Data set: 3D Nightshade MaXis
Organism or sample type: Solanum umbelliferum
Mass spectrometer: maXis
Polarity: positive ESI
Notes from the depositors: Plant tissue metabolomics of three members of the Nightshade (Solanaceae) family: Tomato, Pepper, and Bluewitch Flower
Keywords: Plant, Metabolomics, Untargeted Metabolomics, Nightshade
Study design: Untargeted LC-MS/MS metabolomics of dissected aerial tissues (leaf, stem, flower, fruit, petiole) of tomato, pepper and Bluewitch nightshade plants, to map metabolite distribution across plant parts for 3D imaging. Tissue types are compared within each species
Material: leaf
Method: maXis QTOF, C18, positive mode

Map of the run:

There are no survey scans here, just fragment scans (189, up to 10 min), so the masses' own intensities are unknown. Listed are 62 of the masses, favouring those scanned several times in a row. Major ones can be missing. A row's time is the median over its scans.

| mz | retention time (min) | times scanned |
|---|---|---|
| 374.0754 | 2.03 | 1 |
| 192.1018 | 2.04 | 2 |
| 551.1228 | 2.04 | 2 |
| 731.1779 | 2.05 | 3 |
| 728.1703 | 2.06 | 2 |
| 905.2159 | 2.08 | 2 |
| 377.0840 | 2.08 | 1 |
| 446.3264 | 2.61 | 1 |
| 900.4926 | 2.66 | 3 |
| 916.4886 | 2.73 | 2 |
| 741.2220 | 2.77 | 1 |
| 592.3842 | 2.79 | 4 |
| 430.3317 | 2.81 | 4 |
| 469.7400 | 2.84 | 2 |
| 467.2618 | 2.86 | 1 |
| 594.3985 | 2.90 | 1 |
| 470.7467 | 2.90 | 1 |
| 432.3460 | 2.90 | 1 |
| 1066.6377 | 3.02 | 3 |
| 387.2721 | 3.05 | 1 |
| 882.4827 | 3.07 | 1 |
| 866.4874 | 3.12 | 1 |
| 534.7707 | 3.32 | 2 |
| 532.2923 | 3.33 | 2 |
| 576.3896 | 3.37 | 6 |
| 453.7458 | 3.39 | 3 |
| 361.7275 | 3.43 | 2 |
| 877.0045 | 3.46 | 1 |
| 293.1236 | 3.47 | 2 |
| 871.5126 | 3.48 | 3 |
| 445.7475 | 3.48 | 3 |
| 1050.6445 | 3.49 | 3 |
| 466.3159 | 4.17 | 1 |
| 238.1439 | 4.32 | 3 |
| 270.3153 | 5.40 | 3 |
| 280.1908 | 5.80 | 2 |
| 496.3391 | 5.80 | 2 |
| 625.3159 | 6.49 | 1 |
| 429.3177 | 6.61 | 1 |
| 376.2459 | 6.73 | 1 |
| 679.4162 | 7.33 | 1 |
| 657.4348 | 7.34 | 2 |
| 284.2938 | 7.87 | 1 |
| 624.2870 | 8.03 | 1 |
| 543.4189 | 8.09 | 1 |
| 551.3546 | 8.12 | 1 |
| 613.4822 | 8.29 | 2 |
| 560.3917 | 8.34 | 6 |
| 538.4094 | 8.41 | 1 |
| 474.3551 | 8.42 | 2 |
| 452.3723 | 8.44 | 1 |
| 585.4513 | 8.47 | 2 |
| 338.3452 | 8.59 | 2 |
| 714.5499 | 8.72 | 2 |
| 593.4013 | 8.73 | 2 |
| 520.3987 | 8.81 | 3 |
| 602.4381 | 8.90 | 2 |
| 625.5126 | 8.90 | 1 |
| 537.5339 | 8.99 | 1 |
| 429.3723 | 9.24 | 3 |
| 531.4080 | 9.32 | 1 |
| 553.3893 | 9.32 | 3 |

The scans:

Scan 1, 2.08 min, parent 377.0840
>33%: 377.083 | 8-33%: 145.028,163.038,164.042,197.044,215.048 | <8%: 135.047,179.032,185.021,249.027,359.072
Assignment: [M+Na]+ of C16H18O9; best candidate, uncertain: Chlorogenic Acid, O=C(C=Cc1ccc(O)c(O)c1)OC1CC(O)(C(=O)O)CC(O)C1O.
Peak formulas, by exact mass:
- 145.028: C9H5O2+
- 163.038: C9H7O3+
- 179.032: C7H8NaO4+
- 185.021: C9H6NaO3+
- 197.044: C9H9O5+
- 359.072: C16H16NaO8+ loss of H2O
- 377.083: C16H18NaO9+ precursor
Ranked candidates for C16H18O9 [M+Na]+:
- Chlorogenic Acid, O=C(C=Cc1ccc(O)c(O)c1)OC1CC(O)(C(=O)O)CC(O)C1O 55%
- Cryptochlorogenic acid, O=C(C=Cc1ccc(O)c(O)c1)OC1C(O)CC(O)(C(=O)O)CC1O 13%
- 1-Caffeoylquinic acid, O=C(C=Cc1ccc(O)c(O)c1)OC1(C(=O)O)CC(O)C(O)C(O)C1 5%
- not listed 27%

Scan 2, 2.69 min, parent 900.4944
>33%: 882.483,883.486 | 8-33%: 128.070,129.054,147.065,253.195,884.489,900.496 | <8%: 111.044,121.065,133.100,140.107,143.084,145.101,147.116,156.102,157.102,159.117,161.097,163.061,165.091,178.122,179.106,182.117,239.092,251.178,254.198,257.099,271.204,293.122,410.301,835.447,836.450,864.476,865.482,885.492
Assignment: [M+H]+ of C45H73NO17; a weak lead is CC1CNC2(OC3CC4C5CC=C6CC(OC7OC(CO)C(O)C(OC8OC(CO)C(O)C(O)C8O)C7OC7OC(C)C(O)C(O)C7O)CCC6(C)C5CCC4(C)C3C2C)C(O)C1 or something close to it.
Peak formulas, by exact mass:
- 121.065: C8H9O+
- 128.070: C6H10NO2+
- 129.054: C6H9O3+
- 133.100: C10H13+
- 145.101: C11H13+
- 147.065: C6H11O4+
- 147.116: C11H15+
- 156.102: C8H14NO2+
- 157.102: C12H13+
- 159.117: C12H15+
- 165.091: C10H13O2+
- 253.195: C19H25+
- 271.204: C19H27O+
- 835.447: C44H67O15+
- 882.483: C45H72NO16+ loss of H2O
- 900.496: C45H74NO17+ precursor

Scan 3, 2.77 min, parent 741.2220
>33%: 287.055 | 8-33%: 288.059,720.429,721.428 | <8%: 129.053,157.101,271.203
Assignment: C33H41O19+; most likely C33H40O19 as [M+H]+. No structure assigned. Likely class: Flavonoids.
Peak formulas, by exact mass:
- 157.101: C12H13+
- 287.055: C15H11O6+
Ranked candidates for C33H40O19 [M+H]+:
- Kaempferol-3-Glucoside-2''-Rhamnoside-7-Rhamnoside, CC1OC(Oc2cc(O)c3c(=O)c(OC4OC(CO)C(O)C(O)C4OC4OC(C)C(O)C(O)C4O)c(-c4ccc(O)cc4)oc3c2)C(O)C(O)C1O 16%
- CC1OC(Oc2cc(O)c3c(=O)c(OC4OC(C)C(O)C(O)C4OC4OC(CO)C(O)C(O)C4O)c(-c4ccc(O)cc4)oc3c2)C(O)C(O)C1O 10%
- CC1OC(Oc2c(-c3ccc(O)cc3)oc3cc(OC4OC(CO)C(O)C(O)C4OC4OC(C)C(O)C(O)C4O)cc(O)c3c2=O)C(O)C(O)C1O 9%
- CC1OC(Oc2cc(O)c3c(=O)c(OC4OC(C)C(OC5OC(CO)C(O)C(O)C5O)C(O)C4O)c(-c4ccc(O)cc4)oc3c2)C(O)C(O)C1O 8%
- not listed 57%

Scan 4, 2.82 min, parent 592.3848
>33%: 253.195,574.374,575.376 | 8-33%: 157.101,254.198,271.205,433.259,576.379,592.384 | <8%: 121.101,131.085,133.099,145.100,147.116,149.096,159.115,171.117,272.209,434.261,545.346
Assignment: C33H54NO8+; most likely C33H53NO8 as [M+H]+. No structure assigned. Likely class: Steroids and steroid derivatives.
Peak formulas, by exact mass:
- 157.101: C12H13+
- 253.195: C19H25+
- 271.205: C19H27O+
- 433.259: C25H37O6+
- 545.346: C32H49O7+ loss of CH5NO
- 574.374: C33H52NO7+ loss of H2O
- 592.384: C33H54NO8+ precursor

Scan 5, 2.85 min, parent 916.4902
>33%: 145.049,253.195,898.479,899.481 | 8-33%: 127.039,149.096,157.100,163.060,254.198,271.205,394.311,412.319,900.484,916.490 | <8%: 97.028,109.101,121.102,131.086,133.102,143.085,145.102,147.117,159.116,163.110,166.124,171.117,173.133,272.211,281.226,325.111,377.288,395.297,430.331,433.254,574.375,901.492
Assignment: C45H74NO18+; most likely C45H73NO18 as [M+H]+. No structure assigned.
Peak formulas, by exact mass:
- 97.028: C5H5O2+
- 121.102: C9H13+
- 127.039: C6H7O3+
- 131.086: C10H11+
- 145.049: C6H9O4+
- 147.117: C11H15+
- 149.096: C10H13O+
- 157.100: C12H13+
- 159.116: C12H15+
- 163.060: C6H11O5+
- 166.124: C10H16NO+
- 253.195: C19H25+
- 271.205: C19H27O+
- 377.288: C20H41O6+
- 394.311: C27H40NO+
- 412.319: C27H42NO2+
- 430.331: C27H44NO3+
- 898.479: C45H72NO17+ loss of H2O
- 916.490: C45H74NO18+ precursor
Ranked candidates for C45H73NO18 [M+H]+:
- CC1CNC2(OC3CC4C5CC=C6CC(OC7OC(CO)C(OC8OC(CO)C(O)C(O)C8OC8OC(CO)C(O)C(O)C8O)C(O)C7O)CCC6(C)C5CCC4(C)C3C2C)C(O)C1 (in silico) 11%
- CC1CNC2(OC3CC4C5CC=C6CC(OC7OC(CO)C(O)C(OC8OC(CO)C(O)C(O)C8O)C7OC7OC(CO)C(O)C(O)C7O)CCC6(C)C5CCC4(C)C3C2C)C(O)C1 (in silico) 8%
- not listed 81%

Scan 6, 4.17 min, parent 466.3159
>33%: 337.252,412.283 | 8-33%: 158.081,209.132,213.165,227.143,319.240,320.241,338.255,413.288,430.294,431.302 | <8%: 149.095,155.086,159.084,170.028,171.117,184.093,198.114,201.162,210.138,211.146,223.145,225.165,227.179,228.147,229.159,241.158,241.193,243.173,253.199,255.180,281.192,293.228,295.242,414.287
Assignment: C26H43NO6, [M+H]+: glycocholic acid or an isomer (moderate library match). CC(CCC(=O)NCC(=O)O)C1CCC2C3C(O)CC4CC(O)CCC4(C)C3CC(O)C12C.
Peak formulas, by exact mass:
- 158.081: C7H12NO3+
- 171.117: C13H15+
- 201.162: C15H21+
- 209.132: C16H17+
- 211.146: C16H19+
- 225.165: C17H21+
- 227.143: C16H19O+
- 227.179: C17H23+
- 229.159: C16H21O+
- 241.158: C17H21O+
- 241.193: C18H25+
- 243.173: C17H23O+
- 319.240: C24H31+
- 337.252: C24H33O+
- 412.283: C26H38NO3+ loss of 3 H2O
- 430.294: C26H40NO4+ loss of 2 H2O

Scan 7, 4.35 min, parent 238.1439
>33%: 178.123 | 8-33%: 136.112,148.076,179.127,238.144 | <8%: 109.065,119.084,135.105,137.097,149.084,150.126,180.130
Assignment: C13H20NO3+; most likely C13H19NO3 as [M+H]+. No structure assigned.
Peak formulas, by exact mass:
- 109.065: C7H9O+
- 136.112: C9H14N+
- 137.097: C9H13O+
- 148.076: C9H10NO+ loss of C4H10O2
- 178.123: C11H16NO+ loss of C2H4O2
- 238.144: C13H20NO3+ precursor

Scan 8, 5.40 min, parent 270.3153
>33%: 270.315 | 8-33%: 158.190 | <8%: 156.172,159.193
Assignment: Likely Dimethyldioctylammonium, CCCCCCCC[N+](C)(C)CCCCCCCC (C18H40N, [M]+).
Peak formulas, by exact mass:
- 158.190: C10H24N+
- 270.315: C18H40N+ precursor
Ranked candidates for C18H40N [M]+:
- Dimethyldioctylammonium, CCCCCCCC[N+](C)(C)CCCCCCCC 83%
- not listed 17%

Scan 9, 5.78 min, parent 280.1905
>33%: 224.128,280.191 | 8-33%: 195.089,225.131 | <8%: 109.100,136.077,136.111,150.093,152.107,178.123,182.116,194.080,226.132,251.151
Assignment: C16H26NO3+; most likely C16H25NO3 as [M+H]+. No structure assigned.
Peak formulas, by exact mass:
- 152.107: C9H14NO+
- 178.123: C11H16NO+
- 224.128: C12H18NO3+ loss of C4H8
- 280.191: C16H26NO3+ precursor

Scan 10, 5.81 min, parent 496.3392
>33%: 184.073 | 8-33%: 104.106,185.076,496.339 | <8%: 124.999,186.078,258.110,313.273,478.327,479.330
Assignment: [M+H]+ of LPC 16:0, C24H50NO7P (rule-based lipid annotation).
Peak formulas, by exact mass:
- 104.106: C5H14NO+
- 124.999: C2H6O4P+
- 184.073: C5H15NO4P+
- 313.273: C19H37O3+
- 478.327: C24H49NO6P+ loss of H2O
- 496.339: C24H51NO7P+ precursor

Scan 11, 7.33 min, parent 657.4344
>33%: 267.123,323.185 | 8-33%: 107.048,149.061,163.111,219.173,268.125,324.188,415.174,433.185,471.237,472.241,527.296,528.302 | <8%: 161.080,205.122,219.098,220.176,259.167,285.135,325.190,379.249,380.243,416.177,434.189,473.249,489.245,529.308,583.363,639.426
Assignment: [M+H]+ of C39H60O8; best candidate, uncertain: CC(C)(C)c1cc(CCC(=O)OCC(CO)(CO)COC(=O)CCc2cc(C(C)(C)C)c(O)c(C(C)(C)C)c2)cc(C(C)(C)C)c1O.
Peak formulas, by exact mass:
- 107.048: C7H7O+
- 149.061: C9H9O2+
- 163.111: C11H15O+
- 205.122: C13H17O2+
- 219.173: C15H23O+
- 267.123: C14H19O5+
- 323.185: C18H27O5+
- 379.249: C22H35O5+
- 415.174: C23H27O7+
- 433.185: C23H29O8+
- 471.237: C27H35O7+
- 527.296: C31H43O7+
- 583.363: C35H51O7+ loss of C4H10O
Ranked candidates for C39H60O8 [M+H]+:
- CC(C)(C)c1cc(CCC(=O)OCC(CO)(CO)COC(=O)CCc2cc(C(C)(C)C)c(O)c(C(C)(C)C)c2)cc(C(C)(C)C)c1O 65%
- CC(C)(C)c1cc(CCC(=O)OCC(C)(COC(=O)CCc2cc(C(C)(C)C)c(O)c(C(C)(C)C)c2)C(O)O)cc(C(C)(C)C)c1O 7%
- not listed 28%

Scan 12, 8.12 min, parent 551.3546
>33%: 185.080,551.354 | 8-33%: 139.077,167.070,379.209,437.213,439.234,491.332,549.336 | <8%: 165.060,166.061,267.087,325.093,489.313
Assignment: C29H52NaO8+; most likely C29H52O8 as [M+Na]+. No structure assigned.
Peak formulas, by exact mass:
- 167.070: C9H11O3+
- 267.087: C13H15O6+
- 379.209: C19H32NaO6+
- 437.213: C21H34NaO8+
- 439.234: C21H36NaO8+
- 491.332: C27H48NaO6+ loss of C2H4O2
- 551.354: C29H52NaO8+ precursor

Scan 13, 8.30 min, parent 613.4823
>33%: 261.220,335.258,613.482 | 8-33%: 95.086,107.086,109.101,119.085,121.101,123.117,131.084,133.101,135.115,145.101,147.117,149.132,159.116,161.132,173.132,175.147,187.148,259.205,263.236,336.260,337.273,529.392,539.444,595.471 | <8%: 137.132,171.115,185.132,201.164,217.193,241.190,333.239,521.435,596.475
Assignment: C39H65O5+; most likely C39H64O5 as [M+H]+. No structure assigned. Likely class: Glycerolipids.
Peak formulas, by exact mass:
- 95.086: C7H11+
- 107.086: C8H11+
- 109.101: C8H13+
- 119.085: C9H11+
- 121.101: C9H13+
- 123.117: C9H15+
- 133.101: C10H13+
- 135.115: C10H15+
- 137.132: C10H17+
- 145.101: C11H13+
- 147.117: C11H15+
- 149.132: C11H17+
- 159.116: C12H15+
- 161.132: C12H17+
- 173.132: C13H17+
- 175.147: C13H19+
- 185.132: C14H17+
- 187.148: C14H19+
- 201.164: C15H21+
- 259.205: C18H27O+
- 261.220: C18H29O+
- 263.236: C18H31O+
- 335.258: C21H35O3+
- 337.273: C21H37O3+
- 521.435: C36H57O2+ loss of C3H8O3
- 529.392: C33H53O5+ loss of C6H12
- 539.444: C36H59O3+ loss of C3H6O2
- 595.471: C39H63O4+ loss of H2O
- 613.482: C39H65O5+ precursor

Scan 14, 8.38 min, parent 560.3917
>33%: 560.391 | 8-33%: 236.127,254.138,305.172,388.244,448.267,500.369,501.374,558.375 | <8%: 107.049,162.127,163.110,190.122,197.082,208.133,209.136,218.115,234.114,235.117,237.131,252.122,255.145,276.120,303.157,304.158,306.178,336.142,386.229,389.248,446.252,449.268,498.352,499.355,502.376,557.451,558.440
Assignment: C31H55NNaO6+; most likely C31H55NO6 as [M+Na]+. No structure assigned.
Peak formulas, by exact mass:
- 107.049: C7H7O+
- 162.127: C11H16N+
- 197.082: C10H13O4+
- 208.133: C12H18NO2+
- 218.115: C11H17NNaO2+
- 234.114: C13H16NO3+
- 235.117: C10H19O6+
- 254.138: C13H20NO4+
- 276.120: C13H19NNaO4+
- 305.172: C16H26NaO4+
- 336.142: C15H23NNaO6+
- 386.229: C21H33NNaO4+
- 388.244: C21H35NNaO4+
- 446.252: C23H37NNaO6+
- 448.267: C23H39NNaO6+
- 498.352: C29H49NNaO4+ loss of C2H6O2
- 500.369: C29H51NNaO4+ loss of C2H4O2
- 560.391: C31H55NNaO6+ precursor

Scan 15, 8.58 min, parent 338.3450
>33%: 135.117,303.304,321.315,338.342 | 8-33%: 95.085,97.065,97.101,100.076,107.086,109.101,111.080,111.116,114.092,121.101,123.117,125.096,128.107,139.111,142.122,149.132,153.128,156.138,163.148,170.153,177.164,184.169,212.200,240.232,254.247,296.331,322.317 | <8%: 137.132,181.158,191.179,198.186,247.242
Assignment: Probably FA 22:1 amide, C22H43NO, as [M+H]+.
Peak formulas, by exact mass:
- 95.085: C7H11+
- 97.065: C6H9O+
- 97.101: C7H13+
- 100.076: C5H10NO+
- 107.086: C8H11+
- 109.101: C8H13+
- 111.080: C7H11O+
- 111.116: C8H15+
- 114.092: C6H12NO+
- 121.101: C9H13+
- 123.117: C9H15+
- 125.096: C8H13O+
- 128.107: C7H14NO+
- 135.117: C10H15+
- 137.132: C10H17+
- 139.111: C9H15O+
- 142.122: C8H16NO+
- 149.132: C11H17+
- 153.128: C10H17O+
- 156.138: C9H18NO+
- 163.148: C12H19+
- 170.153: C10H20NO+
- 177.164: C13H21+
- 181.158: C12H21O+
- 184.169: C11H22NO+
- 198.186: C12H24NO+
- 212.200: C13H26NO+
- 240.232: C15H30NO+ loss of C7H14
- 254.247: C16H32NO+ loss of C6H12
- 296.331: C20H42N+ loss of C2H2O
- 303.304: C22H39+ loss of H2O + NH3
- 321.315: C22H41O+ loss of NH3
- 338.342: C22H44NO+ precursor

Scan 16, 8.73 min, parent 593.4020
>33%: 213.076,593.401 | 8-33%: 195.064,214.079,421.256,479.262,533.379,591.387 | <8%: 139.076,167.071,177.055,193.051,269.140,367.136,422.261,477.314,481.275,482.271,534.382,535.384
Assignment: [M+Na]+ of C32H58O8; best candidate, uncertain: tris(2-ethylhexyl) 2-acetyloxypropane-1,2,3-tricarboxylate, CCCCC(CC)COC(=O)CC(CC(=O)OCC(CC)CCCC)(OC(C)=O)C(=O)OCC(CC)CCCC.
Peak formulas, by exact mass:
- 139.076: C8H11O2+
- 167.071: C9H11O3+
- 177.055: C10H9O3+
- 213.076: C10H13O5+
- 269.140: C14H21O5+
- 367.136: C16H24NaO8+
- 421.256: C22H38NaO6+
- 479.262: C24H40NaO8+
- 481.275: C24H42NaO8+
- 533.379: C30H54NaO6+ loss of C2H4O2
- 593.401: C32H58NaO8+ precursor
Ranked candidates for C32H58O8 [M+Na]+:
- tris(2-ethylhexyl) 2-acetyloxypropane-1,2,3-tricarboxylate, CCCCC(CC)COC(=O)CC(CC(=O)OCC(CC)CCCC)(OC(C)=O)C(=O)OCC(CC)CCCC 57%
- CC(=O)OC(CC(=O)OCCCCCC(C)C)(CC(=O)OCCCCCC(C)C)C(=O)OCCCCCC(C)C 6%
- not listed 37%

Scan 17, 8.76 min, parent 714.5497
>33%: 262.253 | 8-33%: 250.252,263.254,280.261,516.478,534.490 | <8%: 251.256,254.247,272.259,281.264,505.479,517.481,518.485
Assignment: Tentatively the lipid HexCer 34:2;O3 (C40H75NO9, [M+H]+).
Peak formulas, by exact mass:
- 250.252: C17H32N+
- 254.247: C16H32NO+
- 262.253: C18H32N+
- 272.259: C16H34NO2+
- 280.261: C18H34NO+
- 505.479: C37H61+
- 516.478: C34H62NO2+
- 534.490: C34H64NO3+

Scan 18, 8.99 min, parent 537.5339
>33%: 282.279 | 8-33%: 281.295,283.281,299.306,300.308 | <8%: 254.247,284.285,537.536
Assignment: [M+H]+ of C34H68N2O2; a weak lead is N-[2-(hexadecanoylamino)ethyl]hexadecanamide, CCCCCCCCCCCCCCCC(=O)NCCNC(=O)CCCCCCCCCCCCCCC or something close to it.
Peak formulas, by exact mass:
- 281.295: C18H37N2+
- 282.279: C18H36NO+
- 299.306: C18H39N2O+
- 537.536: C34H69N2O2+ precursor

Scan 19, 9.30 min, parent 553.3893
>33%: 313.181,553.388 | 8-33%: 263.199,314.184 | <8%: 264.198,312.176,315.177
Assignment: C30H58NaO5S+; most likely C30H58O5S as [M+Na]+. No structure assigned.
Ranked candidates for C30H58O5S [M+Na]+:
- Didodecyl 3,3'-sulphinylbispropionate, CCCCCCCCCCCCOC(=O)CC[S+]([O-])CCC(=O)OCCCCCCCCCCCC 37%
- not listed 63%

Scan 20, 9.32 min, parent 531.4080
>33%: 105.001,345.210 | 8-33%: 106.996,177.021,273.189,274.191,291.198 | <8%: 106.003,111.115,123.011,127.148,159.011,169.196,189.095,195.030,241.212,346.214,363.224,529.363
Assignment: Appears at about the same time as scan 19, and together they fit one molecule, C30H58O5S, as [M+Na]+ there and [M+H]+ here. Level 3: C30H58O5S | [M+H]+ | CCCCCCCCCCCCOC(=O)CCSCCC(=O)OCCCCCCC(O)CCCCC or isomer Chain isomers are possible.
Peak formulas, by exact mass:
- 105.001: C3H5O2S+
- 123.011: C3H7O3S+
- 127.148: C9H19+
- 159.011: C6H7O3S+
- 169.196: C12H25+
- 177.021: C6H9O4S+
- 273.189: C15H29O2S+
- 345.210: C18H33O4S+

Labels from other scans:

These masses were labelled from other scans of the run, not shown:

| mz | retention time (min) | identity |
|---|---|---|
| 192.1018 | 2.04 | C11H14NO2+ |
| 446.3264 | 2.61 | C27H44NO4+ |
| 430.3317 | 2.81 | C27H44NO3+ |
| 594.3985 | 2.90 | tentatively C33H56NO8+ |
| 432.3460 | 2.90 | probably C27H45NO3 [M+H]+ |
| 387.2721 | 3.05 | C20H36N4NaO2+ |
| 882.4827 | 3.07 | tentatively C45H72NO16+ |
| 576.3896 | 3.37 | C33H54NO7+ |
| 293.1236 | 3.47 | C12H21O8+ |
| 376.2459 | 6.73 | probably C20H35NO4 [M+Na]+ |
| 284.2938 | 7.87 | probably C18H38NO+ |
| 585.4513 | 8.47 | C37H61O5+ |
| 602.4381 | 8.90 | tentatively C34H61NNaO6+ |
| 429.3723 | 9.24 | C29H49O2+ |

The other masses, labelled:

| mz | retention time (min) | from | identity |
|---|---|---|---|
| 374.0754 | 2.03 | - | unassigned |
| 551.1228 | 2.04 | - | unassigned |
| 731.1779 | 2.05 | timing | probably [2M+Na]+ of the molecule that gives 377.0840 (tentatively Chlorogenic Acid) |
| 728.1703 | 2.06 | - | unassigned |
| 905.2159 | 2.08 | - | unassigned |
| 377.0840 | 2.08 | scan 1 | tentatively Chlorogenic Acid, C16H18O9 [M+Na]+ |
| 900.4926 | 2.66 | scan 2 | tentatively CC1CNC2(OC3CC4C5CC=C6CC(OC7OC(CO)C(O)C(OC8OC(CO)C(O)C(O)C8O)C7OC7OC(C)C(O)C(O)C7O)CCC6(C)C5CCC4(C)C3C2C)C(O)C1 or an isomer, C45H73NO17 [M+H]+ |
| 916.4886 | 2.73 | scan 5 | probably C45H73NO18 [M+H]+ |
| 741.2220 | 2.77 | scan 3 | probably C33H40O19 [M+H]+ |
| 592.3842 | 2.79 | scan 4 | probably C33H53NO8 [M+H]+ |
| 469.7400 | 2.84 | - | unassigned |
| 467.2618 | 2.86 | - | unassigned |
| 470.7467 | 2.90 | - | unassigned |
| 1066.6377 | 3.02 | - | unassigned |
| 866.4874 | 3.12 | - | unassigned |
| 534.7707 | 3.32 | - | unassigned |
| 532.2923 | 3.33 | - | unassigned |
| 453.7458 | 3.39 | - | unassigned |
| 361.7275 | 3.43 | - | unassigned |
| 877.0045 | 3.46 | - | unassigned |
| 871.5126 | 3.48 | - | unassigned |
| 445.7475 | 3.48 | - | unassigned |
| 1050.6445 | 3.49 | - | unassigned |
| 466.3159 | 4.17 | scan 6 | tentatively glycocholic acid or an isomer, C26H43NO6 [M+H]+ |
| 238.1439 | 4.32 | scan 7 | probably C13H19NO3 [M+H]+ |
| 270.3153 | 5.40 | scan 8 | likely Dimethyldioctylammonium, C18H40N [M]+, usually a lab contaminant |
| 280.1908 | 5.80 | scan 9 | probably C16H25NO3 [M+H]+ |
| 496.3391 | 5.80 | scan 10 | LPC 16:0, C24H50NO7P [M+H]+ |
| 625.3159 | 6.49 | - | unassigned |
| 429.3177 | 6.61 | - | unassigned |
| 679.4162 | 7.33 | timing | probably [M+Na]+ of the molecule that gives 657.4348 (C39H60O8), usually a lab contaminant |
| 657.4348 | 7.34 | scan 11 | tentatively CC(C)(C)c1cc(CCC(=O)OCC(CO)(CO)COC(=O)CCc2cc(C(C)(C)C)c(O)c(C(C)(C)C)c2)cc(C(C)(C)C)c1O, C39H60O8 [M+H]+, usually a lab contaminant |
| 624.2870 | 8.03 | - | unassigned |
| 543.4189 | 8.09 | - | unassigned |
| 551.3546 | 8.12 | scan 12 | probably C29H52O8 [M+Na]+ |
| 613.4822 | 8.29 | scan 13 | probably C39H64O5 [M+H]+ |
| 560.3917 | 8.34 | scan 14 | probably C31H55NO6 [M+Na]+ |
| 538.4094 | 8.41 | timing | probably [M+H]+ of the molecule that gives 560.3917 (C31H55NO6) |
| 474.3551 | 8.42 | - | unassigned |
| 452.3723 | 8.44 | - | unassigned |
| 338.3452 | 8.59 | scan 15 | likely FA 22:1 amide, C22H43NO [M+H]+, usually a lab contaminant |
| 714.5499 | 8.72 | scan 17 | tentatively HexCer 34:2;O3, C40H75NO9 [M+H]+ |
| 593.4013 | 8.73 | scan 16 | tentatively tris(2-ethylhexyl) 2-acetyloxypropane-1,2,3-tricarboxylate, C32H58O8 [M+Na]+, usually a lab contaminant |
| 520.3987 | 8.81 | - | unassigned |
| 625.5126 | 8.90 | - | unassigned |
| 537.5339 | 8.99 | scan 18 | tentatively N-[2-(hexadecanoylamino)ethyl]hexadecanamide or an isomer, C34H68N2O2 [M+H]+, usually a lab contaminant |
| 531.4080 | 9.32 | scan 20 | tentatively CCCCCCCCCCCCOC(=O)CCSCCC(=O)OCCCCCCC(O)CCCCC or an isomer, C30H58O5S [M+H]+, usually a lab contaminant |
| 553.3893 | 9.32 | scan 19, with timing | probably [M+Na]+ of the molecule that gives 531.4080 (tentatively CCCCCCCCCCCCOC(=O)CCSCCC(=O)OCCCCCCC(O)CCCCC or an isomer), usually a lab contaminant |

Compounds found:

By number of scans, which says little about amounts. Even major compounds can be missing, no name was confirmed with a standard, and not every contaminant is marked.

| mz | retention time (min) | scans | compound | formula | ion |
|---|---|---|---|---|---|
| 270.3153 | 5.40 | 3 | likely Dimethyldioctylammonium, usually a lab contaminant | C18H40N | [M]+ |
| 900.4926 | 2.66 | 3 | tentatively CC1CNC2(OC3CC4C5CC=C6CC(OC7OC(CO)C(O)C(OC8OC(CO)C(O)C(O)C8O)C7OC7OC(C)C(O)C(O)C7O)CCC6(C)C5CCC4(C)C3C2C)C(O)C1 or an isomer | C45H73NO17 | [M+H]+ |
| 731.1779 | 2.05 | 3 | tentatively Chlorogenic Acid | C16H18O9 | probably [2M+Na]+ |
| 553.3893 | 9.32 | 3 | tentatively CCCCCCCCCCCCOC(=O)CCSCCC(=O)OCCCCCCC(O)CCCCC or an isomer, usually a lab contaminant | C30H58O5S | probably [M+Na]+ |
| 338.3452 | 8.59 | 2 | likely FA 22:1 amide, usually a lab contaminant | C22H43NO | [M+H]+ |
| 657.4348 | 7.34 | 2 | tentatively CC(C)(C)c1cc(CCC(=O)OCC(CO)(CO)COC(=O)CCc2cc(C(C)(C)C)c(O)c(C(C)(C)C)c2)cc(C(C)(C)C)c1O, usually a lab contaminant | C39H60O8 | [M+H]+ |
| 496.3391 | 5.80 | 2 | LPC 16:0 | C24H50NO7P | [M+H]+ |
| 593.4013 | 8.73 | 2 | tentatively tris(2-ethylhexyl) 2-acetyloxypropane-1,2,3-tricarboxylate, usually a lab contaminant | C32H58O8 | [M+Na]+ |
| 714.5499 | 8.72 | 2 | tentatively HexCer 34:2;O3 | C40H75NO9 | [M+H]+ |
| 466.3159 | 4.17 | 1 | tentatively glycocholic acid or an isomer | C26H43NO6 | [M+H]+ |
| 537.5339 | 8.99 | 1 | tentatively N-[2-(hexadecanoylamino)ethyl]hexadecanamide or an isomer, usually a lab contaminant | C34H68N2O2 | [M+H]+ |